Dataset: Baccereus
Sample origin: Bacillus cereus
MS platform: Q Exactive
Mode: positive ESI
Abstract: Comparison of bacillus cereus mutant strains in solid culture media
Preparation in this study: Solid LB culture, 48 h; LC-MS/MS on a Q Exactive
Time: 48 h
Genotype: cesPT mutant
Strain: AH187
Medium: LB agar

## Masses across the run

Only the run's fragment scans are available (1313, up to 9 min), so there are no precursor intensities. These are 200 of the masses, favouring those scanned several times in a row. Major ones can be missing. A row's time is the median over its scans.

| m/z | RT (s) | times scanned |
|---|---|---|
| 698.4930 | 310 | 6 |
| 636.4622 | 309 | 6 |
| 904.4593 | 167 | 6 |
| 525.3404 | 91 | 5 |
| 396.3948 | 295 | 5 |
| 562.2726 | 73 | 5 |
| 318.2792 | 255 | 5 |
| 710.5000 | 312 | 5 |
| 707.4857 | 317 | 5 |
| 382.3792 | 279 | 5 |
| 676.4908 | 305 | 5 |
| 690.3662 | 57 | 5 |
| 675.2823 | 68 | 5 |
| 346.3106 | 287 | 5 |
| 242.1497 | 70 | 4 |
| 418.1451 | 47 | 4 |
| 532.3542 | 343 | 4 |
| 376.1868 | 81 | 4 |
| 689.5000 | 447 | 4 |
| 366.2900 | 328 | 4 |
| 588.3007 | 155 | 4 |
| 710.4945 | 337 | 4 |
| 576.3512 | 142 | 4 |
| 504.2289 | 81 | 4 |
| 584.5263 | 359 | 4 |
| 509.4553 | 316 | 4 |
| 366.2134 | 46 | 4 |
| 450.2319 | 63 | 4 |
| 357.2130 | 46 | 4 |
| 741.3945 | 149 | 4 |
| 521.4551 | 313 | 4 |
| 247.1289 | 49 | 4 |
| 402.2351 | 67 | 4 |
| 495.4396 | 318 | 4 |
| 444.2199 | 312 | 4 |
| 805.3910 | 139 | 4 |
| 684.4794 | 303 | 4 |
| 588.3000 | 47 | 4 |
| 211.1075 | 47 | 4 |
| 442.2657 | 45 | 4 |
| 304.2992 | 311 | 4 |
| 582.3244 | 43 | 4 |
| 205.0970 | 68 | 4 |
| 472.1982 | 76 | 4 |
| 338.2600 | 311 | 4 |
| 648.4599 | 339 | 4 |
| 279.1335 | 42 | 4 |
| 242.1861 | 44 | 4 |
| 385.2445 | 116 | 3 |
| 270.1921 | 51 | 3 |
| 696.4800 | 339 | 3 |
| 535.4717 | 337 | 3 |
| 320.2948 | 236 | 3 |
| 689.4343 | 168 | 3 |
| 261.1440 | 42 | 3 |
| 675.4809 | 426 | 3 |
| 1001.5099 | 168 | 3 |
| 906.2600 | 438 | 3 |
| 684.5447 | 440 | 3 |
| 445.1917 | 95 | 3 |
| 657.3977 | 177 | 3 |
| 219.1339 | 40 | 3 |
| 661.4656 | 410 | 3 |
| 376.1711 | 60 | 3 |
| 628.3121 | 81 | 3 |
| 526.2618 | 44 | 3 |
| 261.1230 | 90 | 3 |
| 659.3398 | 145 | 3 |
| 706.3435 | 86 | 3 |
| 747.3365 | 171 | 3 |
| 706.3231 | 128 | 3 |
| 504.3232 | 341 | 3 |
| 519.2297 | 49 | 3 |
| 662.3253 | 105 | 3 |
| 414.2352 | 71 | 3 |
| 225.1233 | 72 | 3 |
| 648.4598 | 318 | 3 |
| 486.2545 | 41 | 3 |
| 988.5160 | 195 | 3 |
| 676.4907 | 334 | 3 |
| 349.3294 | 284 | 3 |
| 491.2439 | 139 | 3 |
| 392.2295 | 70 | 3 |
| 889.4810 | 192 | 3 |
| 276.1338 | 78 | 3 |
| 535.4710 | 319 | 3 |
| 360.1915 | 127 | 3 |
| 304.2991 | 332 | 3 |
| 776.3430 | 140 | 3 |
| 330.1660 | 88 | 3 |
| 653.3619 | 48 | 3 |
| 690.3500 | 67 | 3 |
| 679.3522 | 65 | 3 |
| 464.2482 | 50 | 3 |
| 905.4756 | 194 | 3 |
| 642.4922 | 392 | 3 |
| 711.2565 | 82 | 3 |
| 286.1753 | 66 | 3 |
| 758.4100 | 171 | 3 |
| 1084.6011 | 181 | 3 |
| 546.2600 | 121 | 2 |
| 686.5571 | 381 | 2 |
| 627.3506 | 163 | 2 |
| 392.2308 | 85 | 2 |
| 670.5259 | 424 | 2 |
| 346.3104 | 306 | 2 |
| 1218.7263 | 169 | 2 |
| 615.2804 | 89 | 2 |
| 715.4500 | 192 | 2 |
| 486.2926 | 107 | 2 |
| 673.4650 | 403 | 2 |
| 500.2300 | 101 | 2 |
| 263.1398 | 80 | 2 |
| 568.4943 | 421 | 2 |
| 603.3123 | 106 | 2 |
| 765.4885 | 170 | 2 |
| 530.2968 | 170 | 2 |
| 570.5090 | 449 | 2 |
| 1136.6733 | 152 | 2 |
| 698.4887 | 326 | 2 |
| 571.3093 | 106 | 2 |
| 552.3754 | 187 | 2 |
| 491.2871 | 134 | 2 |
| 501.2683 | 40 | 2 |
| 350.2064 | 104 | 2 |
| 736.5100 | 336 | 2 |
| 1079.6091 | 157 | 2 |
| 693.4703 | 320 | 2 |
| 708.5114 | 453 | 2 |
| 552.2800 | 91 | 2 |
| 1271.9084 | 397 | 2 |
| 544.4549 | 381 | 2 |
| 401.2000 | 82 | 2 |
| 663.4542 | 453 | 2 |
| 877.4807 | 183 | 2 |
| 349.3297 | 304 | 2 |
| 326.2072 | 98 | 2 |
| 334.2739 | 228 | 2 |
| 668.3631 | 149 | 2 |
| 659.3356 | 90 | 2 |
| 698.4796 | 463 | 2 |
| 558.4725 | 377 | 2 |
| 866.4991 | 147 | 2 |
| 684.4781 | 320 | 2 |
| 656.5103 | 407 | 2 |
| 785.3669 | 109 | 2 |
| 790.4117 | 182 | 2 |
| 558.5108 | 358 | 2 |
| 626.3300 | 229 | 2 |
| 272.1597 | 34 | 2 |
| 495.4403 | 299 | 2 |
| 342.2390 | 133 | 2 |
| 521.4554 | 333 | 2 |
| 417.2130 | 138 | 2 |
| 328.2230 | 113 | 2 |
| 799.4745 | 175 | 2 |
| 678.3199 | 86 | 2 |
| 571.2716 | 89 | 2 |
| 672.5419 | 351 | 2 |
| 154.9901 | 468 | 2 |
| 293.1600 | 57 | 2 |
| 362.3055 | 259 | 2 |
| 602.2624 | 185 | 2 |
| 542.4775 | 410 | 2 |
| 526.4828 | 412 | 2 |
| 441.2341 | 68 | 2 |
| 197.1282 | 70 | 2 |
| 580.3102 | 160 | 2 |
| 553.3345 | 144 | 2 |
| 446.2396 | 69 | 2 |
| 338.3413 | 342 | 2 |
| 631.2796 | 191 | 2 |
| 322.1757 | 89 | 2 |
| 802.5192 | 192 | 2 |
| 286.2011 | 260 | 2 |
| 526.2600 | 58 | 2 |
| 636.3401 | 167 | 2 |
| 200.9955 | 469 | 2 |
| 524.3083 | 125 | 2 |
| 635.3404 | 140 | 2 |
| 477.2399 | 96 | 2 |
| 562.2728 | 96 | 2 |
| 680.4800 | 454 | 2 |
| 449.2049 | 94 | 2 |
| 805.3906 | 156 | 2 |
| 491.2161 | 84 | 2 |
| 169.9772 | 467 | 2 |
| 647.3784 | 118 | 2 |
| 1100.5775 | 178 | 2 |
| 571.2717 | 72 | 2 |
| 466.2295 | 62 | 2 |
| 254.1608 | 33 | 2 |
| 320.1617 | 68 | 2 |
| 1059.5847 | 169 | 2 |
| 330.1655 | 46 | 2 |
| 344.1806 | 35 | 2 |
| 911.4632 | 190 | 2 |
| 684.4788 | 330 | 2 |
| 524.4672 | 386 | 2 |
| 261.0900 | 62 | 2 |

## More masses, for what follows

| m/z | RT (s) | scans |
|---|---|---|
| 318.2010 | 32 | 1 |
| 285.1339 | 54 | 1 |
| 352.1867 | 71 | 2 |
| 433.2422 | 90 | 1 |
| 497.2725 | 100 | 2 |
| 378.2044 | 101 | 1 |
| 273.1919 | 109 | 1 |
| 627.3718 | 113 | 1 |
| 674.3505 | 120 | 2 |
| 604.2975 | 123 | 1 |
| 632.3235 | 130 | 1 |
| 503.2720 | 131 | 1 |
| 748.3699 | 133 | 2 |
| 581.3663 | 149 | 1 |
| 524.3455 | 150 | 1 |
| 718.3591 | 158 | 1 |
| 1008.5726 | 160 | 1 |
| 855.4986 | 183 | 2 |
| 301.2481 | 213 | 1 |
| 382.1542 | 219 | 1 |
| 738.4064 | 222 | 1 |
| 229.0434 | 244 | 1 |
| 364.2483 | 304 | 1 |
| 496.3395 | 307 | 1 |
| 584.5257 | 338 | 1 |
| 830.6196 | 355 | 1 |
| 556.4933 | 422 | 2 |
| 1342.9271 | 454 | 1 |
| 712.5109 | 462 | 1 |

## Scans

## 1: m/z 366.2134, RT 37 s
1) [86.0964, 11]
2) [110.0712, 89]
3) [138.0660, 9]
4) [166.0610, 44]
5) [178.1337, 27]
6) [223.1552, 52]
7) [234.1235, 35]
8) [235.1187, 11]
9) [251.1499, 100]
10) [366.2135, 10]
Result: [M+H]+ of C17H27N5O4; a weak lead is CC(C)CC(N)C(=O)NC(Cc1cnc[nH]1)C(=O)N1CCCC1C(=O)O or something close to it. (p = 0.53).
Fragment ions: 366.2135 = C17H28N5O4+ precursor; 251.1499 = C12H19N4O2+ (C5H9NO2 lost); 235.1187 = C11H15N4O2+ (C6H13NO2 lost); 234.1235 = C12H16N3O2+ (C5H12N2O2 lost); 223.1552 = C11H19N4O+ (C6H9NO3 lost); 178.1337 = C10H16N3+ (C7H12N2O4 lost); 166.0610 = C7H8N3O2+; 138.0660 = C6H8N3O+; 110.0712 = C5H8N3+; 86.0964 = C5H12N+
Chance of each structure for C17H27N5O4 [M+H]+: CC(C)CC(N)C(=O)NC(Cc1cnc[nH]1)C(=O)N1CCCC1C(=O)O, p=0.39; CCC(C)C(N)C(=O)NC(Cc1cnc[nH]1)C(=O)N1CCCC1C(=O)O, p=0.17; not listed, p=0.44

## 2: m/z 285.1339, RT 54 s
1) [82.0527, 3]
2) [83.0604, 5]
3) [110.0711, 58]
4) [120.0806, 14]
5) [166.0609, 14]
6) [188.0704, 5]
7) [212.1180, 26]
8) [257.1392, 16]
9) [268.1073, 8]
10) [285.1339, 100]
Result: [M+H]+ of C15H16N4O2; probably CYCLO(-HIS-PHE), O=C1NC(Cc2cnc[nH]2)C(=O)NC1Cc1ccccc1 or a near isomer. (p = 0.71). Class: Carboxylic acids and derivatives.
Fragment ions: 285.1339 = C15H17N4O2+ precursor; 268.1073 = C15H14N3O2+ (NH3 lost); 257.1392 = C14H17N4O+ (CO lost); 212.1180 = C13H14N3+ (C2H3NO2 lost); 188.0704 = C11H10NO2+ (C4H7N3 lost); 166.0609 = C7H8N3O2+ (C8H9N lost); 120.0806 = C8H10N+ (C7H7N3O2 lost); 110.0711 = C5H8N3+ (C10H9NO2 lost); 83.0604 = C4H7N2+

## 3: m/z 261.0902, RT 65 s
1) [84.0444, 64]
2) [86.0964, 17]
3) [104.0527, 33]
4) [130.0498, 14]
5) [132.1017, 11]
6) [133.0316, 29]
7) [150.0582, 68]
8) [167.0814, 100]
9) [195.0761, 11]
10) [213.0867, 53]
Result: Putatively PyroGlu-Met (C10H16N2O4S, [M+H]+): C(CSC)C(NC(=O)C1CCC(=O)N1)C(=O)O. Belongs to Organic acids and derivatives > Carboxylic acids and derivatives.
Fragment ions: 213.0867 = C9H13N2O4+ (CH4S lost); 195.0761 = C9H11N2O3+; 167.0814 = C8H11N2O2+ (C2H6O2S lost); 150.0582 = C5H12NO2S+ from *NC(CCSC)C(=O)O; 133.0316 = C5H9O2S+ from *C(CCSC)C(=O)O; 132.1017 = C6H14NO2+ (C4H3NO2S lost); 130.0498 = C5H8NO3+ (C5H9NOS lost); 104.0527 = C4H10NS+ (C6H7NO4 lost); 86.0964 = C5H12N+ (C5H5NO4S lost); 84.0444 = C4H6NO+ from *C1CCC(=O)N1

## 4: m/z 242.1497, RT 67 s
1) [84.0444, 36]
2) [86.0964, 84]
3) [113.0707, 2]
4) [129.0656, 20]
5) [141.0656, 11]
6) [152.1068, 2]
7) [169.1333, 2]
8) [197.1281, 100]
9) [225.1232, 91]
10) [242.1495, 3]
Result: [M+H]+ of C11H19N3O3; a weak lead is CC(C)CC1NC(=O)C(CCC(N)=O)NC1=O or something close to it. (p = 0.64). Class: Carboxylic acids and derivatives.
Fragment ions: 242.1495 = C11H20N3O3+ precursor; 225.1232 = C11H17N2O3+ (NH3 lost); 197.1281 = C10H17N2O2+ (CH3NO lost); 141.0656 = C6H9N2O2+ (C5H11NO lost); 129.0656 = C5H9N2O2+ (C6H11NO lost); 86.0964 = C5H12N+ (C6H8N2O3 lost); 84.0444 = C4H6NO+ (C7H14N2O2 lost)

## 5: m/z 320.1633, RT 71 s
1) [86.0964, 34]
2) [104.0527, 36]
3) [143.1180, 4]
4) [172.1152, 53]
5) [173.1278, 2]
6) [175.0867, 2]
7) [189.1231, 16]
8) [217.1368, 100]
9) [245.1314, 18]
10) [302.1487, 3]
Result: [M+H]+ of C13H25N3O4S; a weak lead is Met-Leu-Gly, CSCCC(N)C(=O)NC(CC(C)C)C(=O)NCC(=O)O or something close to it. (p = 0.51). Class: Carboxylic acids and derivatives.
Fragment ions: 245.1314 = C11H21N2O2S+ (C2H5NO2 lost); 217.1368 = C10H21N2OS+ (C3H5NO3 lost); 189.1231 = C8H17N2O3+ (C5H9NOS lost); 172.1152 = C9H18NS+ (C4H8N2O4 lost); 104.0527 = C4H10NS+; 86.0964 = C5H12N+
Chance of each structure for C13H25N3O4S [M+H]+: Met-Leu-Gly, CSCCC(N)C(=O)NC(CC(C)C)C(=O)NCC(=O)O, p=0.19; Met-Ile-Gly, CCC(C)C(NC(=O)C(N)CCSC)C(=O)NCC(=O)O, p=0.11; not listed, p=0.70

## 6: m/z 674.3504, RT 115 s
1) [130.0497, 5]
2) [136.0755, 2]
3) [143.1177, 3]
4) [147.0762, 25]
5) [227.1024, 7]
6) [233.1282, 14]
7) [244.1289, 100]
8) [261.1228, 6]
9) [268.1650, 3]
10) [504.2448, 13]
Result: [M+H]+ of C32H47N7O9; a weak lead is CC(N)C(=O)NC(C(=O)N1CCCC1C(=O)NC(Cc1ccc(O)cc1)C(=O)N1CCCC1C(=O)NC(CCC(N)=O)C(=O)O)C(C)C or something close to it. (p = 0.52).
Fragment ions: 504.2448 = C24H34N5O7+ (C8H14N2O2 lost); 261.1228 = C14H17N2O3+; 244.1289 = C10H18N3O4+; 233.1282 = C13H17N2O2+; 227.1024 = C10H15N2O4+; 147.0762 = C5H11N2O3+; 130.0497 = C5H8NO3+

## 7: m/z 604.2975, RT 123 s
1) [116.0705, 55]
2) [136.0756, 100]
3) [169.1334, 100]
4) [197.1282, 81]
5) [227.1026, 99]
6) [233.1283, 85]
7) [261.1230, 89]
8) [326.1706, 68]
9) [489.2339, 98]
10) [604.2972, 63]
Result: [M+H]+ of C29H41N5O9; probably beta-casochemotide-1, CC(C)C(NC(=O)C1CCCN1C(=O)C(N)Cc1ccc(O)cc1)C(=O)NC(CCC(=O)O)C(=O)N1CCCC1C(=O)O or a near isomer. (p = 0.79). Class: Polypeptides.
Fragment ions: 604.2972 = C29H42N5O9+ precursor; 489.2339 = C24H33N4O7+ (C5H9NO2 lost); 326.1706 = C15H24N3O5+; 261.1230 = C14H17N2O3+; 233.1283 = C13H17N2O2+; 227.1026 = C10H15N2O4+; 197.1282 = C10H17N2O2+; 169.1334 = C9H17N2O+; 136.0756 = C8H10NO+; 116.0705 = C5H10NO2+

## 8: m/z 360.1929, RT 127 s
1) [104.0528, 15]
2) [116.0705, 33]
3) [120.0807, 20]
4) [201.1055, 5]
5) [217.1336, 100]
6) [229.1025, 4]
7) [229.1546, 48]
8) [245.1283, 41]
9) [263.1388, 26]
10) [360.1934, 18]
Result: [M+H]+ of C19H25N3O4; probably Pro-Phe-Pro, O=C(NC(Cc1ccccc1)C(=O)N1CCCC1C(=O)O)C1CCCN1 or a near isomer. (p = 0.75). Class: Polypeptides.
Fragment ions: 360.1934 = C19H26N3O4+ precursor; 263.1388 = C14H19N2O3+ (C5H7NO lost); 245.1283 = C14H17N2O2+ (C5H9NO2 lost); 229.1546 = C11H21N2O3+ (C8H5NO lost); 217.1336 = C13H17N2O+ (C6H9NO3 lost); 120.0807 = C8H10N+; 116.0705 = C5H10NO2+

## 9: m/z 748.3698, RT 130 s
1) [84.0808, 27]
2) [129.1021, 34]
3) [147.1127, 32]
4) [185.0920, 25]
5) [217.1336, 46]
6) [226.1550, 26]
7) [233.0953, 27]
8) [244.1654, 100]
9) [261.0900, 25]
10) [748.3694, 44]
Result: [M+H]+ of C35H53N7O9S; probably CSCCC(NC(=O)C(N)CCC(=O)O)C(=O)N1CCCC1C(=O)NC(Cc1ccccc1)C(=O)N1CCCC1C(=O)NC(CCCCN)C(=O)O or a near isomer. (p = 0.78). Class: Polypeptides.
Fragment ions: 748.3694 = C35H54N7O9S+ precursor; 244.1654 = C11H22N3O3+; 226.1550 = C11H20N3O2+; 217.1336 = C13H17N2O+; 185.0920 = C8H13N2O3+; 147.1127 = C6H15N2O2+; 129.1021 = C6H13N2O+; 84.0808 = C5H10N+

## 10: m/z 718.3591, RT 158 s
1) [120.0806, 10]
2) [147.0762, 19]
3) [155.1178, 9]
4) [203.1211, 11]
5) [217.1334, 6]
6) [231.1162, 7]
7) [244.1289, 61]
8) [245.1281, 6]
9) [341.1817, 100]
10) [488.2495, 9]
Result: [M+H]+ of C34H51N7O8S; a weak lead is CSCCC(NC(=O)C(N)C(C)C)C(=O)NC(Cc1ccccc1)C(=O)N1CCCC1C(=O)N1CCCC1C(=O)NC(CCC(N)=O)C(=O)O or something close to it. (p = 0.56).
Fragment ions: 341.1817 = C15H25N4O5+; 245.1281 = C14H17N2O2+; 244.1289 = C10H18N3O4+; 217.1334 = C13H17N2O+; 203.1211 = C9H19N2OS+; 155.1178 = C8H15N2O+; 147.0762 = C5H11N2O3+; 120.0806 = C8H10N+

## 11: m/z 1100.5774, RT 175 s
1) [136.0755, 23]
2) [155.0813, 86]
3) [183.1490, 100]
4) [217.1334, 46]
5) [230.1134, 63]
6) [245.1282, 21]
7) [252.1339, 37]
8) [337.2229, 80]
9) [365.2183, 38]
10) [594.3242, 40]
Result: [M+H]+ of C55H77N11O13; a weak lead is CCC(C)C(NC(=O)C1CCCN1C(=O)CNC(=O)C1CCCN1C(=O)C(Cc1ccccc1)NC(=O)C1CCCN1C(=O)C(Cc1ccc(O)cc1)NC(=O)C(N)C(C)C)C(=O)N1CCCC1C(=O)NC(CC(N)=O)C(=O)O or something close to it. (p = 0.51). Class: Carboxylic acids and derivatives.
Fragment ions: 252.1339 = C12H18N3O3+; 245.1282 = C14H17N2O2+; 230.1134 = C9H16N3O4+; 217.1334 = C13H17N2O+; 183.1490 = C10H19N2O+; 155.0813 = C7H11N2O2+; 136.0755 = C8H10NO+
Chance of each structure for C55H77N11O13 [M+H]+: CCC(C)C(NC(=O)C1CCCN1C(=O)CNC(=O)C1CCCN1C(=O)C(Cc1ccccc1)NC(=O)C1CCCN1C(=O)C(Cc1ccc(O)cc1)NC(=O)C(N)C(C)C)C(=O)N1CCCC1C(=O)NC(CC(N)=O)C(=O)O, p=0.20; not listed, p=0.80

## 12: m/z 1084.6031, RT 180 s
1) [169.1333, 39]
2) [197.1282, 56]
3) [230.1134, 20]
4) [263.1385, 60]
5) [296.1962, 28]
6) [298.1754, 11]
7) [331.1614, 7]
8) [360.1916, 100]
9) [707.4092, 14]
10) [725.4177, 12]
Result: [M+H]+ of C52H81N11O14; a weak lead is CC(C)C(NC(=O)C(NC(=O)C1CCCN1C(=O)C(NC(=O)C(CCC(N)=O)NC(=O)C(N)C(C)O)C(C)O)C(C)C)C(=O)NC(C(=O)N1CCCC1C(=O)N1CCCC1C(=O)NC(Cc1ccccc1)C(=O)O)C(C)C or something close to it. (p = 0.51). Class: Carboxylic acids and derivatives.
Fragment ions: 298.1754 = C14H24N3O4+; 296.1962 = C15H26N3O3+; 263.1385 = C14H19N2O3+; 230.1134 = C9H16N3O4+; 197.1282 = C10H17N2O2+; 169.1333 = C9H17N2O+
Chance of each structure for C52H81N11O14 [M+H]+: CC(C)C(NC(=O)C(NC(=O)C1CCCN1C(=O)C(NC(=O)C(CCC(N)=O)NC(=O)C(N)C(C)O)C(C)O)C(C)C)C(=O)NC(C(=O)N1CCCC1C(=O)N1CCCC1C(=O)NC(Cc1ccccc1)C(=O)O)C(C)C, p=0.35; not listed, p=0.65

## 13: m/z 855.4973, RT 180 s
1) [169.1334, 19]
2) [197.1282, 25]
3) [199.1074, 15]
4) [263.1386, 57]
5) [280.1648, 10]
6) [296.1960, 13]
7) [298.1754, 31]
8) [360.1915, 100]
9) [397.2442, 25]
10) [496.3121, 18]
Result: [M+H]+ of C43H66N8O10; a weak lead is CC(C)C(NC(=O)C(NC(=O)C1CCCN1C(=O)C(N)C(C)O)C(C)C)C(=O)NC(C(=O)N1CCCC1C(=O)N1CCCC1C(=O)NC(Cc1ccccc1)C(=O)O)C(C)C or something close to it. (p = 0.64). Class: Polypeptides.
Fragment ions: 298.1754 = C14H24N3O4+; 296.1960 = C15H26N3O3+; 280.1648 = C14H22N3O3+; 263.1386 = C14H19N2O3+; 199.1074 = C9H15N2O3+; 197.1282 = C10H17N2O2+; 169.1334 = C9H17N2O+

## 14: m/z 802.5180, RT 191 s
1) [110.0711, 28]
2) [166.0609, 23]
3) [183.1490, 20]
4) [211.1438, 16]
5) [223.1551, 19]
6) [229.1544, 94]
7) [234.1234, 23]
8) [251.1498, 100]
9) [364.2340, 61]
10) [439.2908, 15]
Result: [M+H]+ of C40H67N9O8; a weak lead is CC(C)CC(N)C(=O)NC(Cc1cnc[nH]1)C(=O)NC(CC(C)C)C(=O)N1CCCC1C(=O)NC(CC(C)C)C(=O)N1CCCC1C(=O)NC(CC(C)C)C(=O)O or something close to it. (p = 0.58). Class: Polypeptides.
Fragment ions: 234.1234 = C12H16N3O2+; 229.1544 = C11H21N2O3+; 223.1551 = C11H19N4O+; 211.1438 = C11H19N2O2+; 183.1490 = C10H19N2O+; 166.0609 = C7H8N3O2+; 110.0711 = C5H8N3+

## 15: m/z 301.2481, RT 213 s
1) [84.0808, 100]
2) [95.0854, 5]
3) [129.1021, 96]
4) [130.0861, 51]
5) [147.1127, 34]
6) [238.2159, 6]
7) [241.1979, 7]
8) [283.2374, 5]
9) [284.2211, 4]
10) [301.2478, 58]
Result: Tentatively Lys-C10:0, CCCCCCCCCC(=O)NC(CCCCN)C(=O)O (C16H32N2O3, [M+H]+). (p = 0.65). Class: Carboxylic acids and derivatives.
Fragment ions: 301.2478 = C16H33N2O3+ precursor; 284.2211 = C16H30NO3+ (NH3 lost); 283.2374 = C16H31N2O2+ (H2O lost); 238.2159 = C15H28NO+ (CH5NO2 lost); 147.1127 = C6H15N2O2+ (C10H18O lost); 130.0861 = C6H12NO2+ (C10H21NO lost); 129.1021 = C6H13N2O+ (C10H20O2 lost); 95.0854 = C7H11+; 84.0808 = C5H10N+
Chance of each structure for C16H32N2O3 [M+H]+: Lys-C10:0, CCCCCCCCCC(=O)NC(CCCCN)C(=O)O, p=0.65; not listed, p=0.35

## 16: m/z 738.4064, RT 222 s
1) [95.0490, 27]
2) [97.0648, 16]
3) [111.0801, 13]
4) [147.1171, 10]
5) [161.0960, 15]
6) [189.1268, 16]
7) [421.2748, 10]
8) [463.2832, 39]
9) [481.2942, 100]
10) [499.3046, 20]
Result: [M+NH4]+ of C38H56O13. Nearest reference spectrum Cucurbitacin B 2-O-beta-D-glucoside, CC(=O)OC(C)(C)C=CC(=O)C(C)(O)C1C(O)CC2(C)C3CC=C4C(CC(OC5OC(CO)C(O)C(O)C5O)C(=O)C4(C)C)C3(C)C(=O)CC12C; the fit is partial, so an isomer is as likely.
Fragment ions: 481.2942 = C30H41O5+; 421.2748 = C28H37O3+; 189.1268 = C13H17O+; 161.0960 = C11H13O+; 147.1171 = C11H15+; 111.0801 = C7H11O+; 97.0648 = C6H9O+; 95.0490 = C6H7O+

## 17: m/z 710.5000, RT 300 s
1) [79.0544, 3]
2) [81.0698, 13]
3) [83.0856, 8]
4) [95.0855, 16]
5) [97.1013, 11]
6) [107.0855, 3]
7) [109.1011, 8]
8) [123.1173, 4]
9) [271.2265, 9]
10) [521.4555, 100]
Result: PG 30:1, C36H69O10P, [M+NH4]+; phosphatidylglycerol (or its isomer BMP) by its class-specific fragments.
Fragment ions: 521.4555 = C33H61O4+; 271.2265 = C16H31O3+; 109.1011 = C8H13+; 97.1013 = C7H13+; 95.0855 = C7H11+; 83.0856 = C6H11+; 81.0698 = C6H9+

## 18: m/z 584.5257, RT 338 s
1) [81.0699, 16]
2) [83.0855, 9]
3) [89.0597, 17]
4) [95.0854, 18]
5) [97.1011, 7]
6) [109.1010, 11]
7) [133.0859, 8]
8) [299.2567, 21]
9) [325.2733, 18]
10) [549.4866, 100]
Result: diacylglycerol; DG 15:0_17:1; C35H66O5; [M+NH4]+. Chain lengths come from the fragments; sn-positions and double-bond positions are open.
Fragment ions: 549.4866 = C35H65O4+ (H2O + NH3 lost); 325.2733 = C20H37O3+; 299.2567 = C18H35O3+; 109.1010 = C8H13+; 97.1011 = C7H13+; 95.0854 = C7H11+; 83.0855 = C6H11+; 81.0699 = C6H9+

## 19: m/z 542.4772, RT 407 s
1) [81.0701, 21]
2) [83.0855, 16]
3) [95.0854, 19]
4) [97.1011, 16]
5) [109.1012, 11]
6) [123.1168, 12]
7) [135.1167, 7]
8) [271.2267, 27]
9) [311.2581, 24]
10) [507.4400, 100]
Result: The fragments point to diacylglycerol: DG 13:0_16:1, C32H60O5, [M+NH4]+.
Fragment ions: 507.4400 = C32H59O4+ (H2O + NH3 lost); 311.2581 = C19H35O3+; 271.2267 = C16H31O3+; 135.1167 = C10H15+; 123.1168 = C9H15+; 109.1012 = C8H13+; 97.1011 = C7H13+; 95.0854 = C7H11+; 83.0855 = C6H11+; 81.0701 = C6H9+

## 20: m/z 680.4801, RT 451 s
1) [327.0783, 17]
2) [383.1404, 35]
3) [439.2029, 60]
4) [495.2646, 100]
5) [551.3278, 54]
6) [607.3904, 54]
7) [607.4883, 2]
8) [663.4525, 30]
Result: [M+NH4]+ of C42H63O4P, probably Tris(2,4-di-tert-butylphenyl)phosphate, CC(C)(C)c1ccc(OP(=O)(Oc2ccc(C(C)(C)C)cc2C(C)(C)C)Oc2ccc(C(C)(C)C)cc2C(C)(C)C)c(C(C)(C)C)c1. (p = 0.84).
Fragment ions: 663.4525 = C42H64O4P+ (NH3 lost); 607.3904 = C38H56O4P+ (C4H11N lost); 551.3278 = C34H48O4P+ (C8H19N lost); 495.2646 = C30H40O4P+ (C12H27N lost); 439.2029 = C26H32O4P+; 383.1404 = C22H24O4P+; 327.0783 = C18H16O4P+
Chance of each structure for C42H63O4P [M+NH4]+: Tris(2,4-di-tert-butylphenyl)phosphate, CC(C)(C)c1ccc(OP(=O)(Oc2ccc(C(C)(C)C)cc2C(C)(C)C)Oc2ccc(C(C)(C)C)cc2C(C)(C)C)c(C(C)(C)C)c1, p=0.84; not listed, p=0.16

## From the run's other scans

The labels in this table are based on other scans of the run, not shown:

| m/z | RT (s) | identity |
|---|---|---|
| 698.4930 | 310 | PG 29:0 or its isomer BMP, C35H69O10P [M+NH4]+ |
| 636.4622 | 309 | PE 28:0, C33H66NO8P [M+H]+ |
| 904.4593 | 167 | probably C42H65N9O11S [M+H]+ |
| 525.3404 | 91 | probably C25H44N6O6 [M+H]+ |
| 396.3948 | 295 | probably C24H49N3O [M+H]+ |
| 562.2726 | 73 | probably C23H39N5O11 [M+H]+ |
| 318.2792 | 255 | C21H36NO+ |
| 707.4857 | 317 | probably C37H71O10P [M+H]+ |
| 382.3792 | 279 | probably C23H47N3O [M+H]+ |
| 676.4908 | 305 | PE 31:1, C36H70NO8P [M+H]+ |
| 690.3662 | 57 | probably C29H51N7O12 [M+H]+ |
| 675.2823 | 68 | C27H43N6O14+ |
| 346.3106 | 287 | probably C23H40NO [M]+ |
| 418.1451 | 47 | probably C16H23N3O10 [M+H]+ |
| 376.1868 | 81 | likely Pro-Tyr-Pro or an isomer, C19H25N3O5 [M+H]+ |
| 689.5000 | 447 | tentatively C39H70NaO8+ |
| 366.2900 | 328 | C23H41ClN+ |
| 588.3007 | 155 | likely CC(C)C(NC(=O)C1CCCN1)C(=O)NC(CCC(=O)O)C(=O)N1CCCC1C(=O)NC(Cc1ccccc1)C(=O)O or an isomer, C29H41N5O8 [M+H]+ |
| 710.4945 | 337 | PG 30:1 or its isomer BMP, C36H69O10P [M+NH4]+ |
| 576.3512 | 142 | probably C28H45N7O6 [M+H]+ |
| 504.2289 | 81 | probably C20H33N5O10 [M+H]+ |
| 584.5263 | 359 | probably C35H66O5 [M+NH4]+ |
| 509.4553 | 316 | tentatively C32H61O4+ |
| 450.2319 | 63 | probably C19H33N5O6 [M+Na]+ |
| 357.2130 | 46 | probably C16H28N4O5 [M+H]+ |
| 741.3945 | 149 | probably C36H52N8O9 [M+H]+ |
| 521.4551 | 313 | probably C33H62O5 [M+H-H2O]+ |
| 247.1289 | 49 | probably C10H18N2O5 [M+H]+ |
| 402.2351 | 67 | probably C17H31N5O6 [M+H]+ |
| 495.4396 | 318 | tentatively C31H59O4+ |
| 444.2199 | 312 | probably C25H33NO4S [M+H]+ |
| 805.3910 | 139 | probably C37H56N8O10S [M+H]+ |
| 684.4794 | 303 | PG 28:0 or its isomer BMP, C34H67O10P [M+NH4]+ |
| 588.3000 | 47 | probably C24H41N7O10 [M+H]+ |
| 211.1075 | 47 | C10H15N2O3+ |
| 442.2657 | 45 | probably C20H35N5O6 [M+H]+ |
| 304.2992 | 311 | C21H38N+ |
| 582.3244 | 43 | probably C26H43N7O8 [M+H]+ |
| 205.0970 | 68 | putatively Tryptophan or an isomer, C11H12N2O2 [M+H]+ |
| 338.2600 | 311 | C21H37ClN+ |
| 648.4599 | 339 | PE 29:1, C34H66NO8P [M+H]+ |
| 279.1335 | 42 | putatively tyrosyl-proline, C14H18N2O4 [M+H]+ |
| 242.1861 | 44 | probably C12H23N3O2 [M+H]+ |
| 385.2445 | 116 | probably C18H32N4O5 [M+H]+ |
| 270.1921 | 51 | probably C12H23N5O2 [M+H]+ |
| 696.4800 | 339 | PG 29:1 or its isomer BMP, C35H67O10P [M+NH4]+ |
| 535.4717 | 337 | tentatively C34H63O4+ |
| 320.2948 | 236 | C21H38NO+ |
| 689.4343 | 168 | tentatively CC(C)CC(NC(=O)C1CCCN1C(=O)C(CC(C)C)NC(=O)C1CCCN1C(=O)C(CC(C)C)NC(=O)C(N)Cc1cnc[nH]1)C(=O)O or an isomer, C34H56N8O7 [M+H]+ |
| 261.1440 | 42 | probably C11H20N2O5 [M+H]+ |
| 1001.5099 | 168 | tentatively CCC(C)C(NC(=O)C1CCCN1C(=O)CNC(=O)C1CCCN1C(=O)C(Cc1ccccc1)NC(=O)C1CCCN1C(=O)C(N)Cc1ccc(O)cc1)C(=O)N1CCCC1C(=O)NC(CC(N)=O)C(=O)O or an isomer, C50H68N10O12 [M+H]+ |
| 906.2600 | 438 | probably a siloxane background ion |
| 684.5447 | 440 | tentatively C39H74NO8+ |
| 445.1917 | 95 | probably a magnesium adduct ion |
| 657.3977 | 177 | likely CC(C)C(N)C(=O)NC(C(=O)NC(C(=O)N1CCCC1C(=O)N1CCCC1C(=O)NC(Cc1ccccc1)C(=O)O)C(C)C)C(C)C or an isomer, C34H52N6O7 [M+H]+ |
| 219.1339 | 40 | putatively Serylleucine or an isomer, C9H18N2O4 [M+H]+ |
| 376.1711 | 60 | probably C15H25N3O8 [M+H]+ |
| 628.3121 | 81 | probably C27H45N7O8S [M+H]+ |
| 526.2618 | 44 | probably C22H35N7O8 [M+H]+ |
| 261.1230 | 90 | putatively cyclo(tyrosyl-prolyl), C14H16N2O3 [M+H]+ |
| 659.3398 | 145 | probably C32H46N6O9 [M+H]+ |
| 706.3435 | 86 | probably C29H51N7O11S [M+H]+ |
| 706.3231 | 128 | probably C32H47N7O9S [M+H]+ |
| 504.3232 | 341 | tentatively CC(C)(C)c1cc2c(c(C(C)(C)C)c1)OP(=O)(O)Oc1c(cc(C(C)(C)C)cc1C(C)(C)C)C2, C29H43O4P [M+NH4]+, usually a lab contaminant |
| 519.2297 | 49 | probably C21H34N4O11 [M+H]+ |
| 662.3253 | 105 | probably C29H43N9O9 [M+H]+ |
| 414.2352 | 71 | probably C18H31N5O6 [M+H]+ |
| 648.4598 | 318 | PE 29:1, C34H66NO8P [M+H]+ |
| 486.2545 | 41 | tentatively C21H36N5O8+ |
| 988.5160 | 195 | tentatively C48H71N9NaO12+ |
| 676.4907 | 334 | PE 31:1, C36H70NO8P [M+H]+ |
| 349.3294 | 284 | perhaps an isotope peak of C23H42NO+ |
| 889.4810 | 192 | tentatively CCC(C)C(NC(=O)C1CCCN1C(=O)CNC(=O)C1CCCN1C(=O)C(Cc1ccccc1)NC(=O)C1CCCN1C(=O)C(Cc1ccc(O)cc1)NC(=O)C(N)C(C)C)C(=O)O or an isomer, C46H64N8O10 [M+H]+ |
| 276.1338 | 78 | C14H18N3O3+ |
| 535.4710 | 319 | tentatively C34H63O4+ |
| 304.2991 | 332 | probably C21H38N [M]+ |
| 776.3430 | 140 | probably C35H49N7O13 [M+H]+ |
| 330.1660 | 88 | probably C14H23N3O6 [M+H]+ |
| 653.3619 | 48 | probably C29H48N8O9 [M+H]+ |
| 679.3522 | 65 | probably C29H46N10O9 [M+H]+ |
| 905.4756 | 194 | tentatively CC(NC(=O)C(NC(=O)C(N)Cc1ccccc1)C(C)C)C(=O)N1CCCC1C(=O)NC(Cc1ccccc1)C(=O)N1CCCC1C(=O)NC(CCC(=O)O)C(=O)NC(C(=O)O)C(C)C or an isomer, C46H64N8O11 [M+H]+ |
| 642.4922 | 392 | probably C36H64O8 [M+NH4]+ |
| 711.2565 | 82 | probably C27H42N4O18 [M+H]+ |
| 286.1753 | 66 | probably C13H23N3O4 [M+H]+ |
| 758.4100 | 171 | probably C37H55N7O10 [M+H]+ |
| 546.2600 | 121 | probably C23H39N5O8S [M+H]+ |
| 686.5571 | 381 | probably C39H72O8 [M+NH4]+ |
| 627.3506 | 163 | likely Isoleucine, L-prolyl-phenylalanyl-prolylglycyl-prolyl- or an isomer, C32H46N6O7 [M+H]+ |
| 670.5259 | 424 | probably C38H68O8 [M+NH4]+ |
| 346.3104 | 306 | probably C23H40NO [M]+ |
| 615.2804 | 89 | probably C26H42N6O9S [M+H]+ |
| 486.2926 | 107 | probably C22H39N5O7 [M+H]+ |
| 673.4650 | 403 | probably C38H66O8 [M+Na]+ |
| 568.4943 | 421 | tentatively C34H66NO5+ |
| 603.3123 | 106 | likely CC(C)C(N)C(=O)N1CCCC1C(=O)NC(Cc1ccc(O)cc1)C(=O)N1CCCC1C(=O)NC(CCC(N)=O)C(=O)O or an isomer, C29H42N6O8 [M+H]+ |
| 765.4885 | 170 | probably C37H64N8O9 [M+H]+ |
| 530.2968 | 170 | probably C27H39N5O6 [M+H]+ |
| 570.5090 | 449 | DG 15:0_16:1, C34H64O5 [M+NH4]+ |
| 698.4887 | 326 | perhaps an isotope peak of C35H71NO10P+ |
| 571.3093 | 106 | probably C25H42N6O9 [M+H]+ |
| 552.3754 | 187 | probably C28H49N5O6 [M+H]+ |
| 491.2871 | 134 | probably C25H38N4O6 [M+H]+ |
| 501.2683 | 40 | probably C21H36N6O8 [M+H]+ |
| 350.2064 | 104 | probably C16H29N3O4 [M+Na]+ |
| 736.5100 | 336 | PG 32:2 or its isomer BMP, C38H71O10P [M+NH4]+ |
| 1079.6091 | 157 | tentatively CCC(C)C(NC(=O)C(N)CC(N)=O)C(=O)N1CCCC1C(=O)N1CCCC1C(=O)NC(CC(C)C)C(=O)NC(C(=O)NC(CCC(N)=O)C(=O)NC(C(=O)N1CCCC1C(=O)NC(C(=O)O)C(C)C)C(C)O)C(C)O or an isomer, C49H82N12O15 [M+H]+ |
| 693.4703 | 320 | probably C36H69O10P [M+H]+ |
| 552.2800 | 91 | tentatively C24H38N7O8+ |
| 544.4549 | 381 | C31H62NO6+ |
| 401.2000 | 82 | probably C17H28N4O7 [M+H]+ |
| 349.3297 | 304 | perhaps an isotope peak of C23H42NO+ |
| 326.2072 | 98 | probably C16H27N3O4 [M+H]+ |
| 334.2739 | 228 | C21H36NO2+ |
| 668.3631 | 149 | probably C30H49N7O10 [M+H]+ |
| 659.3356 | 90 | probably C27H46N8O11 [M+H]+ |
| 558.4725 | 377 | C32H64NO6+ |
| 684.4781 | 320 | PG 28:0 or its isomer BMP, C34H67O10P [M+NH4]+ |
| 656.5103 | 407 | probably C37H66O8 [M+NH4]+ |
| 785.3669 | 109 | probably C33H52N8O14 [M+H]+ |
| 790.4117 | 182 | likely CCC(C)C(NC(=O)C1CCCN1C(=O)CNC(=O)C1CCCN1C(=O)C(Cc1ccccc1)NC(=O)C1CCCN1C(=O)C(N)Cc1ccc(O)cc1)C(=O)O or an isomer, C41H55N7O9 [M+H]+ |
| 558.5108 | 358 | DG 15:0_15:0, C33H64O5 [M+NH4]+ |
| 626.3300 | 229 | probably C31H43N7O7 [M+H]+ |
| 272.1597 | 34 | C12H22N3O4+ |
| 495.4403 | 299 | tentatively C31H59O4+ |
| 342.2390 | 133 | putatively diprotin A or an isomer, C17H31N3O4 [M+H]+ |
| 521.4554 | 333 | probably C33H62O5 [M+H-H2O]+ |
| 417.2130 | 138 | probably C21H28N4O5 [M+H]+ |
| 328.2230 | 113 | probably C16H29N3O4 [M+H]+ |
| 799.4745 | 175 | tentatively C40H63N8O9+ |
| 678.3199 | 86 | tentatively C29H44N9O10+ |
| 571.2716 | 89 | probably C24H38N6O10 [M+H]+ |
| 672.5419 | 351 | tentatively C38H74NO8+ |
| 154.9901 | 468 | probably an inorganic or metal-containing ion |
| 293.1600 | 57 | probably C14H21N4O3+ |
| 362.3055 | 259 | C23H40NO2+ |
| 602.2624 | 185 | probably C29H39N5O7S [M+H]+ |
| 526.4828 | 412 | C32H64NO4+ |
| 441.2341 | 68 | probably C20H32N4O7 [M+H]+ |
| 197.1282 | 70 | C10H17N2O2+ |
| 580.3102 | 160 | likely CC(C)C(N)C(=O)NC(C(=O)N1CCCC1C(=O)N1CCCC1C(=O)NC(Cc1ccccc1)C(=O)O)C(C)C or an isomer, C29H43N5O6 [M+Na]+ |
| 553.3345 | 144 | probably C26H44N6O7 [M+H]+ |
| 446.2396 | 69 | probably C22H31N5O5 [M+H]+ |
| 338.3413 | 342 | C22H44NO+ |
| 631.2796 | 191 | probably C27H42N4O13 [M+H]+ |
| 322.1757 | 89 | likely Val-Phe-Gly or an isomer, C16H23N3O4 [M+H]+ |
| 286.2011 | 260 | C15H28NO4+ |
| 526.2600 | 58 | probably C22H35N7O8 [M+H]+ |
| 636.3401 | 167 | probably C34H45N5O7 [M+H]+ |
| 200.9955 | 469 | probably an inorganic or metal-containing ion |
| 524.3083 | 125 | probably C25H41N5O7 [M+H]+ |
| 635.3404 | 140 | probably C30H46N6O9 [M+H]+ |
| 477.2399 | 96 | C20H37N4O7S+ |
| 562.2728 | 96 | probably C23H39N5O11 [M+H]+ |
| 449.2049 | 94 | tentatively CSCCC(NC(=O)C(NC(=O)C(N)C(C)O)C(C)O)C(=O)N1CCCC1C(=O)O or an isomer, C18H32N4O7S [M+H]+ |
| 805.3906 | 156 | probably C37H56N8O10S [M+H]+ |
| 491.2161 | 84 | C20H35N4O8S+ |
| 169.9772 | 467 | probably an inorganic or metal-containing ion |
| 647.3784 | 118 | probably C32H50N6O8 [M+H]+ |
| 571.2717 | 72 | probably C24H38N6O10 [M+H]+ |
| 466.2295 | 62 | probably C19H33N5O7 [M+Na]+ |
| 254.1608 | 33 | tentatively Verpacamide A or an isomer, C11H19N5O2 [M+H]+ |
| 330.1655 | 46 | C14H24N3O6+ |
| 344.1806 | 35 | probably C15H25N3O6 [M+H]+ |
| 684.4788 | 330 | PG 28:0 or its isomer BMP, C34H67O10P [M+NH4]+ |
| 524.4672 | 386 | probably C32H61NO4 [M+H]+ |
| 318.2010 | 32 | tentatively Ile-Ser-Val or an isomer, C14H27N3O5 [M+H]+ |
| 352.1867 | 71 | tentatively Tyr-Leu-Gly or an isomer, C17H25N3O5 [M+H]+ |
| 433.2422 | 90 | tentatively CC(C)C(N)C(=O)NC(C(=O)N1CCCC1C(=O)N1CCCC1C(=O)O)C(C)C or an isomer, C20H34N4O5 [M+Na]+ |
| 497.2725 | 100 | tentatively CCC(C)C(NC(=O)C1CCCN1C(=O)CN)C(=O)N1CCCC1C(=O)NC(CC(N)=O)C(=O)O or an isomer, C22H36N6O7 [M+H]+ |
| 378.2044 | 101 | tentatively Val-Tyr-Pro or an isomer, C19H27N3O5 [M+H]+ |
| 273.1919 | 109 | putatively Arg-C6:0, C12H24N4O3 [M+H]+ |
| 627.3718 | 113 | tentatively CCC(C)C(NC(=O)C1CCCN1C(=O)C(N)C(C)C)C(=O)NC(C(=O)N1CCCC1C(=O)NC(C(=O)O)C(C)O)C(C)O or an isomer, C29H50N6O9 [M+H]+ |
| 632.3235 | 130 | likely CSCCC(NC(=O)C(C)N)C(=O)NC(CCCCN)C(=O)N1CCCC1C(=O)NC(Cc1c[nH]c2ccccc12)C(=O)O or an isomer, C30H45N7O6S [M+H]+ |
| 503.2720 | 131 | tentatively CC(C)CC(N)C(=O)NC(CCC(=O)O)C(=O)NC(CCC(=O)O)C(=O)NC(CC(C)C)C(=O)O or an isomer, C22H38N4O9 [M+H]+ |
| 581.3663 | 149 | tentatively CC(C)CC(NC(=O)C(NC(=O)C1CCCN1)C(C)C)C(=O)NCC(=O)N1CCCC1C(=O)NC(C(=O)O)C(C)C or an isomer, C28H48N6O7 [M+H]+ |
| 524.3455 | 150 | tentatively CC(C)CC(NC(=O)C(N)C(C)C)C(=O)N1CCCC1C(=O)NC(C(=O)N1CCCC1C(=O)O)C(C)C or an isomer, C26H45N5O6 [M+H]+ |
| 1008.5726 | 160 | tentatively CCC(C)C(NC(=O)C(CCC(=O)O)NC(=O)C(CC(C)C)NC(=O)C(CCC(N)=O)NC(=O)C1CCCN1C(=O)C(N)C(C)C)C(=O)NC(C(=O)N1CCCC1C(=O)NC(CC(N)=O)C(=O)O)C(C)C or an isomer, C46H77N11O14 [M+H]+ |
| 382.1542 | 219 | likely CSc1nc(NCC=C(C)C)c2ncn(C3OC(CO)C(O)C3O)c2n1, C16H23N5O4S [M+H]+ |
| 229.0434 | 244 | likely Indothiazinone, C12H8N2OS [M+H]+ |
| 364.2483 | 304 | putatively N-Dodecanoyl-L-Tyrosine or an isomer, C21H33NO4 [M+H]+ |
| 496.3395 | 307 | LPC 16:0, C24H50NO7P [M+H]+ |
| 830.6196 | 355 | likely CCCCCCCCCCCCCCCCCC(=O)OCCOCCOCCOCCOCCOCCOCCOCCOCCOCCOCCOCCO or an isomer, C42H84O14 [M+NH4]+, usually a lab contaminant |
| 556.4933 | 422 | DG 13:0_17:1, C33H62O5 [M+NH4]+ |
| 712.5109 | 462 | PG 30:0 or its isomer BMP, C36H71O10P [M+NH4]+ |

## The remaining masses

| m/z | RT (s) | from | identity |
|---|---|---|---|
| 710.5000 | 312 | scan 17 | PG 30:1 or its isomer BMP, C36H69O10P [M+NH4]+ |
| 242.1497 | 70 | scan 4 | tentatively CC(C)CC1NC(=O)C(CCC(N)=O)NC1=O or an isomer, C11H19N3O3 [M+H]+ |
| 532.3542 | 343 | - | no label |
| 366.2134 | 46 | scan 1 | tentatively CC(C)CC(N)C(=O)NC(Cc1cnc[nH]1)C(=O)N1CCCC1C(=O)O or an isomer, C17H27N5O4 [M+H]+ |
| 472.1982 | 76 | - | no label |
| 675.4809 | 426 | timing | probably [M+Na]+ of the molecule that gives 670.5259 (C38H68O8) |
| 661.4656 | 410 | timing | probably [M+Na]+ of the molecule that gives 656.5103 (C37H66O8) |
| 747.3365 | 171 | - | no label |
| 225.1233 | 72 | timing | probably [M+H-NH3]+ of the molecule that gives 242.1497 (tentatively CC(C)CC1NC(=O)C(CCC(N)=O)NC1=O or an isomer) |
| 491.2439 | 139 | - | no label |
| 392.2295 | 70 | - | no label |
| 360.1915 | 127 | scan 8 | likely Pro-Phe-Pro or an isomer, C19H25N3O4 [M+H]+ |
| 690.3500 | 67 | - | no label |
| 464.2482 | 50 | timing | probably [M+Na]+ of the molecule that gives 442.2657 (C20H35N5O6) |
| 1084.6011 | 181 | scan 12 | tentatively CC(C)C(NC(=O)C(NC(=O)C1CCCN1C(=O)C(NC(=O)C(CCC(N)=O)NC(=O)C(N)C(C)O)C(C)O)C(C)C)C(=O)NC(C(=O)N1CCCC1C(=O)N1CCCC1C(=O)NC(Cc1ccccc1)C(=O)O)C(C)C or an isomer, C52H81N11O14 [M+H]+ |
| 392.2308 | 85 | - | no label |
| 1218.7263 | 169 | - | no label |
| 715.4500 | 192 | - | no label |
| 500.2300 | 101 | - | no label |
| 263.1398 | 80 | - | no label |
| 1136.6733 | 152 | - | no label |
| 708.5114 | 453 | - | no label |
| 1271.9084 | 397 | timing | probably [2M+Na]+ of the molecule that gives 642.4922 (C36H64O8) |
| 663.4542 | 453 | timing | probably [M+H]+ of the molecule that gives 680.4800 (likely Tris(2,4-di-tert-butylphenyl)phosphate), usually a lab contaminant |
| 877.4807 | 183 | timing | probably [M+Na]+ of the molecule that gives 855.4986 (C43H66N8O10) |
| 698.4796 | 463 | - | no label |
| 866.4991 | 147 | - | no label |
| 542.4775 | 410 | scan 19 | DG 13:0_16:1, C32H60O5 [M+NH4]+ |
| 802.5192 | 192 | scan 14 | tentatively CC(C)CC(N)C(=O)NC(Cc1cnc[nH]1)C(=O)NC(CC(C)C)C(=O)N1CCCC1C(=O)NC(CC(C)C)C(=O)N1CCCC1C(=O)NC(CC(C)C)C(=O)O or an isomer, C40H67N9O8 [M+H]+ |
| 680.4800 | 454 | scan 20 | likely Tris(2,4-di-tert-butylphenyl)phosphate, C42H63O4P [M+NH4]+, usually a lab contaminant |
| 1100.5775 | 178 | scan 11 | tentatively CCC(C)C(NC(=O)C1CCCN1C(=O)CNC(=O)C1CCCN1C(=O)C(Cc1ccccc1)NC(=O)C1CCCN1C(=O)C(Cc1ccc(O)cc1)NC(=O)C(N)C(C)C)C(=O)N1CCCC1C(=O)NC(CC(N)=O)C(=O)O or an isomer, C55H77N11O13 [M+H]+ |
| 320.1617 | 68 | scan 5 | tentatively Met-Leu-Gly or an isomer, C13H25N3O4S [M+H]+ |
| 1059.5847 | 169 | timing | probably [2M+H]+ of the molecule that gives 530.2968 (C27H39N5O6) |
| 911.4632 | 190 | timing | probably [M+Na]+ of the molecule that gives 889.4810 (C46H64N8O10) |
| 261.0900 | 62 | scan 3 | putatively PyroGlu-Met, C10H16N2O4S [M+H]+ |
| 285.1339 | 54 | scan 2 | likely CYCLO(-HIS-PHE) or an isomer, C15H16N4O2 [M+H]+ |
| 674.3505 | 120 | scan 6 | tentatively CC(N)C(=O)NC(C(=O)N1CCCC1C(=O)NC(Cc1ccc(O)cc1)C(=O)N1CCCC1C(=O)NC(CCC(N)=O)C(=O)O)C(C)C or an isomer, C32H47N7O9 [M+H]+ |
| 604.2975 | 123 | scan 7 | likely beta-casochemotide-1 or an isomer, C29H41N5O9 [M+H]+ |
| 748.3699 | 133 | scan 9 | likely CSCCC(NC(=O)C(N)CCC(=O)O)C(=O)N1CCCC1C(=O)NC(Cc1ccccc1)C(=O)N1CCCC1C(=O)NC(CCCCN)C(=O)O or an isomer, C35H53N7O9S [M+H]+ |
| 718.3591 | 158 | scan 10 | tentatively CSCCC(NC(=O)C(N)C(C)C)C(=O)NC(Cc1ccccc1)C(=O)N1CCCC1C(=O)N1CCCC1C(=O)NC(CCC(N)=O)C(=O)O or an isomer, C34H51N7O8S [M+H]+ |
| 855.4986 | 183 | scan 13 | tentatively CC(C)C(NC(=O)C(NC(=O)C1CCCN1C(=O)C(N)C(C)O)C(C)C)C(=O)NC(C(=O)N1CCCC1C(=O)N1CCCC1C(=O)NC(Cc1ccccc1)C(=O)O)C(C)C or an isomer, C43H66N8O10 [M+H]+ |
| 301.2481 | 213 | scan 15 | tentatively Lys-C10:0, C16H32N2O3 [M+H]+ |
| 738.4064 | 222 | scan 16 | tentatively Cucurbitacin B 2-O-beta-D-glucoside or an isomer, C38H56O13 [M+NH4]+ |
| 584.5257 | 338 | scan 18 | DG 15:0_17:1, C35H66O5 [M+NH4]+ |
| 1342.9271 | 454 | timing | probably [2M+NH4]+ of the molecule that gives 680.4800 (likely Tris(2,4-di-tert-butylphenyl)phosphate), usually a lab contaminant |

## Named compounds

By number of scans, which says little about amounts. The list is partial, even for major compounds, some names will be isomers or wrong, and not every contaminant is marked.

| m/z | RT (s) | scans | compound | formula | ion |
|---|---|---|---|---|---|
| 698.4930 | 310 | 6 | PG 29:0 or its isomer BMP | C35H69O10P | [M+NH4]+ |
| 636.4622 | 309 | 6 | PE 28:0 | C33H66NO8P | [M+H]+ |
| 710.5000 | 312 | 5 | PG 30:1 or its isomer BMP | C36H69O10P | [M+NH4]+ |
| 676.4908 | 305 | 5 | PE 31:1 | C36H70NO8P | [M+H]+ |
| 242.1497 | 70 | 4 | tentatively CC(C)CC1NC(=O)C(CCC(N)=O)NC1=O or an isomer | C11H19N3O3 | [M+H]+ |
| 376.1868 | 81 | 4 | likely Pro-Tyr-Pro or an isomer | C19H25N3O5 | [M+H]+ |
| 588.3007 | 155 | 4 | likely CC(C)C(NC(=O)C1CCCN1)C(=O)NC(CCC(=O)O)C(=O)N1CCCC1C(=O)NC(Cc1ccccc1)C(=O)O or an isomer | C29H41N5O8 | [M+H]+ |
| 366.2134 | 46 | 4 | tentatively CC(C)CC(N)C(=O)NC(Cc1cnc[nH]1)C(=O)N1CCCC1C(=O)O or an isomer | C17H27N5O4 | [M+H]+ |
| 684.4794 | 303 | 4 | PG 28:0 or its isomer BMP | C34H67O10P | [M+NH4]+ |
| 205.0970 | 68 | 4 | putatively Tryptophan or an isomer | C11H12N2O2 | [M+H]+ |
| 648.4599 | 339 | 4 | PE 29:1 | C34H66NO8P | [M+H]+ |
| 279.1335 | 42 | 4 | putatively tyrosyl-proline | C14H18N2O4 | [M+H]+ |
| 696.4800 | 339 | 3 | PG 29:1 or its isomer BMP | C35H67O10P | [M+NH4]+ |
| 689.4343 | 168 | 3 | tentatively CC(C)CC(NC(=O)C1CCCN1C(=O)C(CC(C)C)NC(=O)C1CCCN1C(=O)C(CC(C)C)NC(=O)C(N)Cc1cnc[nH]1)C(=O)O or an isomer | C34H56N8O7 | [M+H]+ |
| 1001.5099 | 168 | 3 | tentatively CCC(C)C(NC(=O)C1CCCN1C(=O)CNC(=O)C1CCCN1C(=O)C(Cc1ccccc1)NC(=O)C1CCCN1C(=O)C(N)Cc1ccc(O)cc1)C(=O)N1CCCC1C(=O)NC(CC(N)=O)C(=O)O or an isomer | C50H68N10O12 | [M+H]+ |
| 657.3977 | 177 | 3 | likely CC(C)C(N)C(=O)NC(C(=O)NC(C(=O)N1CCCC1C(=O)N1CCCC1C(=O)NC(Cc1ccccc1)C(=O)O)C(C)C)C(C)C or an isomer | C34H52N6O7 | [M+H]+ |
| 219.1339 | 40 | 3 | putatively Serylleucine or an isomer | C9H18N2O4 | [M+H]+ |
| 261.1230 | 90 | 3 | putatively cyclo(tyrosyl-prolyl) | C14H16N2O3 | [M+H]+ |
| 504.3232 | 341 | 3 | tentatively CC(C)(C)c1cc2c(c(C(C)(C)C)c1)OP(=O)(O)Oc1c(cc(C(C)(C)C)cc1C(C)(C)C)C2, usually a lab contaminant | C29H43O4P | [M+NH4]+ |
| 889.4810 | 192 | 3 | tentatively CCC(C)C(NC(=O)C1CCCN1C(=O)CNC(=O)C1CCCN1C(=O)C(Cc1ccccc1)NC(=O)C1CCCN1C(=O)C(Cc1ccc(O)cc1)NC(=O)C(N)C(C)C)C(=O)O or an isomer | C46H64N8O10 | [M+H]+ |
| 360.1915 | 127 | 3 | likely Pro-Phe-Pro or an isomer | C19H25N3O4 | [M+H]+ |
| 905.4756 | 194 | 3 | tentatively CC(NC(=O)C(NC(=O)C(N)Cc1ccccc1)C(C)C)C(=O)N1CCCC1C(=O)NC(Cc1ccccc1)C(=O)N1CCCC1C(=O)NC(CCC(=O)O)C(=O)NC(C(=O)O)C(C)C or an isomer | C46H64N8O11 | [M+H]+ |
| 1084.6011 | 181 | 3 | tentatively CC(C)C(NC(=O)C(NC(=O)C1CCCN1C(=O)C(NC(=O)C(CCC(N)=O)NC(=O)C(N)C(C)O)C(C)O)C(C)C)C(=O)NC(C(=O)N1CCCC1C(=O)N1CCCC1C(=O)NC(Cc1ccccc1)C(=O)O)C(C)C or an isomer | C52H81N11O14 | [M+H]+ |
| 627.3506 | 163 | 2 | likely Isoleucine, L-prolyl-phenylalanyl-prolylglycyl-prolyl- or an isomer | C32H46N6O7 | [M+H]+ |
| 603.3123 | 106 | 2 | likely CC(C)C(N)C(=O)N1CCCC1C(=O)NC(Cc1ccc(O)cc1)C(=O)N1CCCC1C(=O)NC(CCC(N)=O)C(=O)O or an isomer | C29H42N6O8 | [M+H]+ |
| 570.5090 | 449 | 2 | DG 15:0_16:1 | C34H64O5 | [M+NH4]+ |
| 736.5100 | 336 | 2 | PG 32:2 or its isomer BMP | C38H71O10P | [M+NH4]+ |
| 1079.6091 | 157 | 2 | tentatively CCC(C)C(NC(=O)C(N)CC(N)=O)C(=O)N1CCCC1C(=O)N1CCCC1C(=O)NC(CC(C)C)C(=O)NC(C(=O)NC(CCC(N)=O)C(=O)NC(C(=O)N1CCCC1C(=O)NC(C(=O)O)C(C)C)C(C)O)C(C)O or an isomer | C49H82N12O15 | [M+H]+ |
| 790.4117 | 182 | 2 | likely CCC(C)C(NC(=O)C1CCCN1C(=O)CNC(=O)C1CCCN1C(=O)C(Cc1ccccc1)NC(=O)C1CCCN1C(=O)C(N)Cc1ccc(O)cc1)C(=O)O or an isomer | C41H55N7O9 | [M+H]+ |
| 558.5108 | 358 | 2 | DG 15:0_15:0 | C33H64O5 | [M+NH4]+ |
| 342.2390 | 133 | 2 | putatively diprotin A or an isomer | C17H31N3O4 | [M+H]+ |
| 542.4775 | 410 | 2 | DG 13:0_16:1 | C32H60O5 | [M+NH4]+ |
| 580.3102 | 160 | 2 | likely CC(C)C(N)C(=O)NC(C(=O)N1CCCC1C(=O)N1CCCC1C(=O)NC(Cc1ccccc1)C(=O)O)C(C)C or an isomer | C29H43N5O6 | [M+Na]+ |
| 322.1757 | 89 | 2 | likely Val-Phe-Gly or an isomer | C16H23N3O4 | [M+H]+ |
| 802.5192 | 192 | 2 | tentatively CC(C)CC(N)C(=O)NC(Cc1cnc[nH]1)C(=O)NC(CC(C)C)C(=O)N1CCCC1C(=O)NC(CC(C)C)C(=O)N1CCCC1C(=O)NC(CC(C)C)C(=O)O or an isomer | C40H67N9O8 | [M+H]+ |
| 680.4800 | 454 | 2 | likely Tris(2,4-di-tert-butylphenyl)phosphate, usually a lab contaminant | C42H63O4P | [M+NH4]+ |
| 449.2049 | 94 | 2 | tentatively CSCCC(NC(=O)C(NC(=O)C(N)C(C)O)C(C)O)C(=O)N1CCCC1C(=O)O or an isomer | C18H32N4O7S | [M+H]+ |
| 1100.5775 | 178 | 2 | tentatively CCC(C)C(NC(=O)C1CCCN1C(=O)CNC(=O)C1CCCN1C(=O)C(Cc1ccccc1)NC(=O)C1CCCN1C(=O)C(Cc1ccc(O)cc1)NC(=O)C(N)C(C)C)C(=O)N1CCCC1C(=O)NC(CC(N)=O)C(=O)O or an isomer | C55H77N11O13 | [M+H]+ |
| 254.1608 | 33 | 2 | tentatively Verpacamide A or an isomer | C11H19N5O2 | [M+H]+ |
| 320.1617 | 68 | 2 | tentatively Met-Leu-Gly or an isomer | C13H25N3O4S | [M+H]+ |
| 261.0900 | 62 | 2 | putatively PyroGlu-Met | C10H16N2O4S | [M+H]+ |
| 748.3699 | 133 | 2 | likely CSCCC(NC(=O)C(N)CCC(=O)O)C(=O)N1CCCC1C(=O)NC(Cc1ccccc1)C(=O)N1CCCC1C(=O)NC(CCCCN)C(=O)O or an isomer | C35H53N7O9S | [M+H]+ |
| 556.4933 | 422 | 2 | DG 13:0_17:1 | C33H62O5 | [M+NH4]+ |
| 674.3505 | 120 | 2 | tentatively CC(N)C(=O)NC(C(=O)N1CCCC1C(=O)NC(Cc1ccc(O)cc1)C(=O)N1CCCC1C(=O)NC(CCC(N)=O)C(=O)O)C(C)C or an isomer | C32H47N7O9 | [M+H]+ |
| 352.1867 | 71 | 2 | tentatively Tyr-Leu-Gly or an isomer | C17H25N3O5 | [M+H]+ |
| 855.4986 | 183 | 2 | tentatively CC(C)C(NC(=O)C(NC(=O)C1CCCN1C(=O)C(N)C(C)O)C(C)C)C(=O)NC(C(=O)N1CCCC1C(=O)N1CCCC1C(=O)NC(Cc1ccccc1)C(=O)O)C(C)C or an isomer | C43H66N8O10 | [M+H]+ |
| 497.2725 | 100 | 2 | tentatively CCC(C)C(NC(=O)C1CCCN1C(=O)CN)C(=O)N1CCCC1C(=O)NC(CC(N)=O)C(=O)O or an isomer | C22H36N6O7 | [M+H]+ |
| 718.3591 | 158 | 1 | tentatively CSCCC(NC(=O)C(N)C(C)C)C(=O)NC(Cc1ccccc1)C(=O)N1CCCC1C(=O)N1CCCC1C(=O)NC(CCC(N)=O)C(=O)O or an isomer | C34H51N7O8S | [M+H]+ |
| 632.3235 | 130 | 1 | likely CSCCC(NC(=O)C(C)N)C(=O)NC(CCCCN)C(=O)N1CCCC1C(=O)NC(Cc1c[nH]c2ccccc12)C(=O)O or an isomer | C30H45N7O6S | [M+H]+ |
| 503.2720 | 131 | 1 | tentatively CC(C)CC(N)C(=O)NC(CCC(=O)O)C(=O)NC(CCC(=O)O)C(=O)NC(CC(C)C)C(=O)O or an isomer | C22H38N4O9 | [M+H]+ |
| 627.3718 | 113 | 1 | tentatively CCC(C)C(NC(=O)C1CCCN1C(=O)C(N)C(C)C)C(=O)NC(C(=O)N1CCCC1C(=O)NC(C(=O)O)C(C)O)C(C)O or an isomer | C29H50N6O9 | [M+H]+ |
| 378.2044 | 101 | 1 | tentatively Val-Tyr-Pro or an isomer | C19H27N3O5 | [M+H]+ |
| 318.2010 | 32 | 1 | tentatively Ile-Ser-Val or an isomer | C14H27N3O5 | [M+H]+ |
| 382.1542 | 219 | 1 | likely CSc1nc(NCC=C(C)C)c2ncn(C3OC(CO)C(O)C3O)c2n1 | C16H23N5O4S | [M+H]+ |
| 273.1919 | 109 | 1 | putatively Arg-C6:0 | C12H24N4O3 | [M+H]+ |
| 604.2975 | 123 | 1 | likely beta-casochemotide-1 or an isomer | C29H41N5O9 | [M+H]+ |
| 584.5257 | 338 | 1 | DG 15:0_17:1 | C35H66O5 | [M+NH4]+ |
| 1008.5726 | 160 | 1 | tentatively CCC(C)C(NC(=O)C(CCC(=O)O)NC(=O)C(CC(C)C)NC(=O)C(CCC(N)=O)NC(=O)C1CCCN1C(=O)C(N)C(C)C)C(=O)NC(C(=O)N1CCCC1C(=O)NC(CC(N)=O)C(=O)O)C(C)C or an isomer | C46H77N11O14 | [M+H]+ |
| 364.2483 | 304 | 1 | putatively N-Dodecanoyl-L-Tyrosine or an isomer | C21H33NO4 | [M+H]+ |
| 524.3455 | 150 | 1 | tentatively CC(C)CC(NC(=O)C(N)C(C)C)C(=O)N1CCCC1C(=O)NC(C(=O)N1CCCC1C(=O)O)C(C)C or an isomer | C26H45N5O6 | [M+H]+ |
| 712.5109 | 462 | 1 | PG 30:0 or its isomer BMP | C36H71O10P | [M+NH4]+ |
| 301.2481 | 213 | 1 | tentatively Lys-C10:0 | C16H32N2O3 | [M+H]+ |
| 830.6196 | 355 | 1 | likely CCCCCCCCCCCCCCCCCC(=O)OCCOCCOCCOCCOCCOCCOCCOCCOCCOCCOCCOCCO or an isomer, usually a lab contaminant | C42H84O14 | [M+NH4]+ |
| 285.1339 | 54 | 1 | likely CYCLO(-HIS-PHE) or an isomer | C15H16N4O2 | [M+H]+ |
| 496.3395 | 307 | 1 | LPC 16:0 | C24H50NO7P | [M+H]+ |
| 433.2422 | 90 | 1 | tentatively CC(C)C(N)C(=O)NC(C(=O)N1CCCC1C(=O)N1CCCC1C(=O)O)C(C)C or an isomer | C20H34N4O5 | [M+Na]+ |
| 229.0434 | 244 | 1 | likely Indothiazinone | C12H8N2OS | [M+H]+ |
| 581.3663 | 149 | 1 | tentatively CC(C)CC(NC(=O)C(NC(=O)C1CCCN1)C(C)C)C(=O)NCC(=O)N1CCCC1C(=O)NC(C(=O)O)C(C)C or an isomer | C28H48N6O7 | [M+H]+ |
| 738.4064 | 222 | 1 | tentatively Cucurbitacin B 2-O-beta-D-glucoside or an isomer | C38H56O13 | [M+NH4]+ |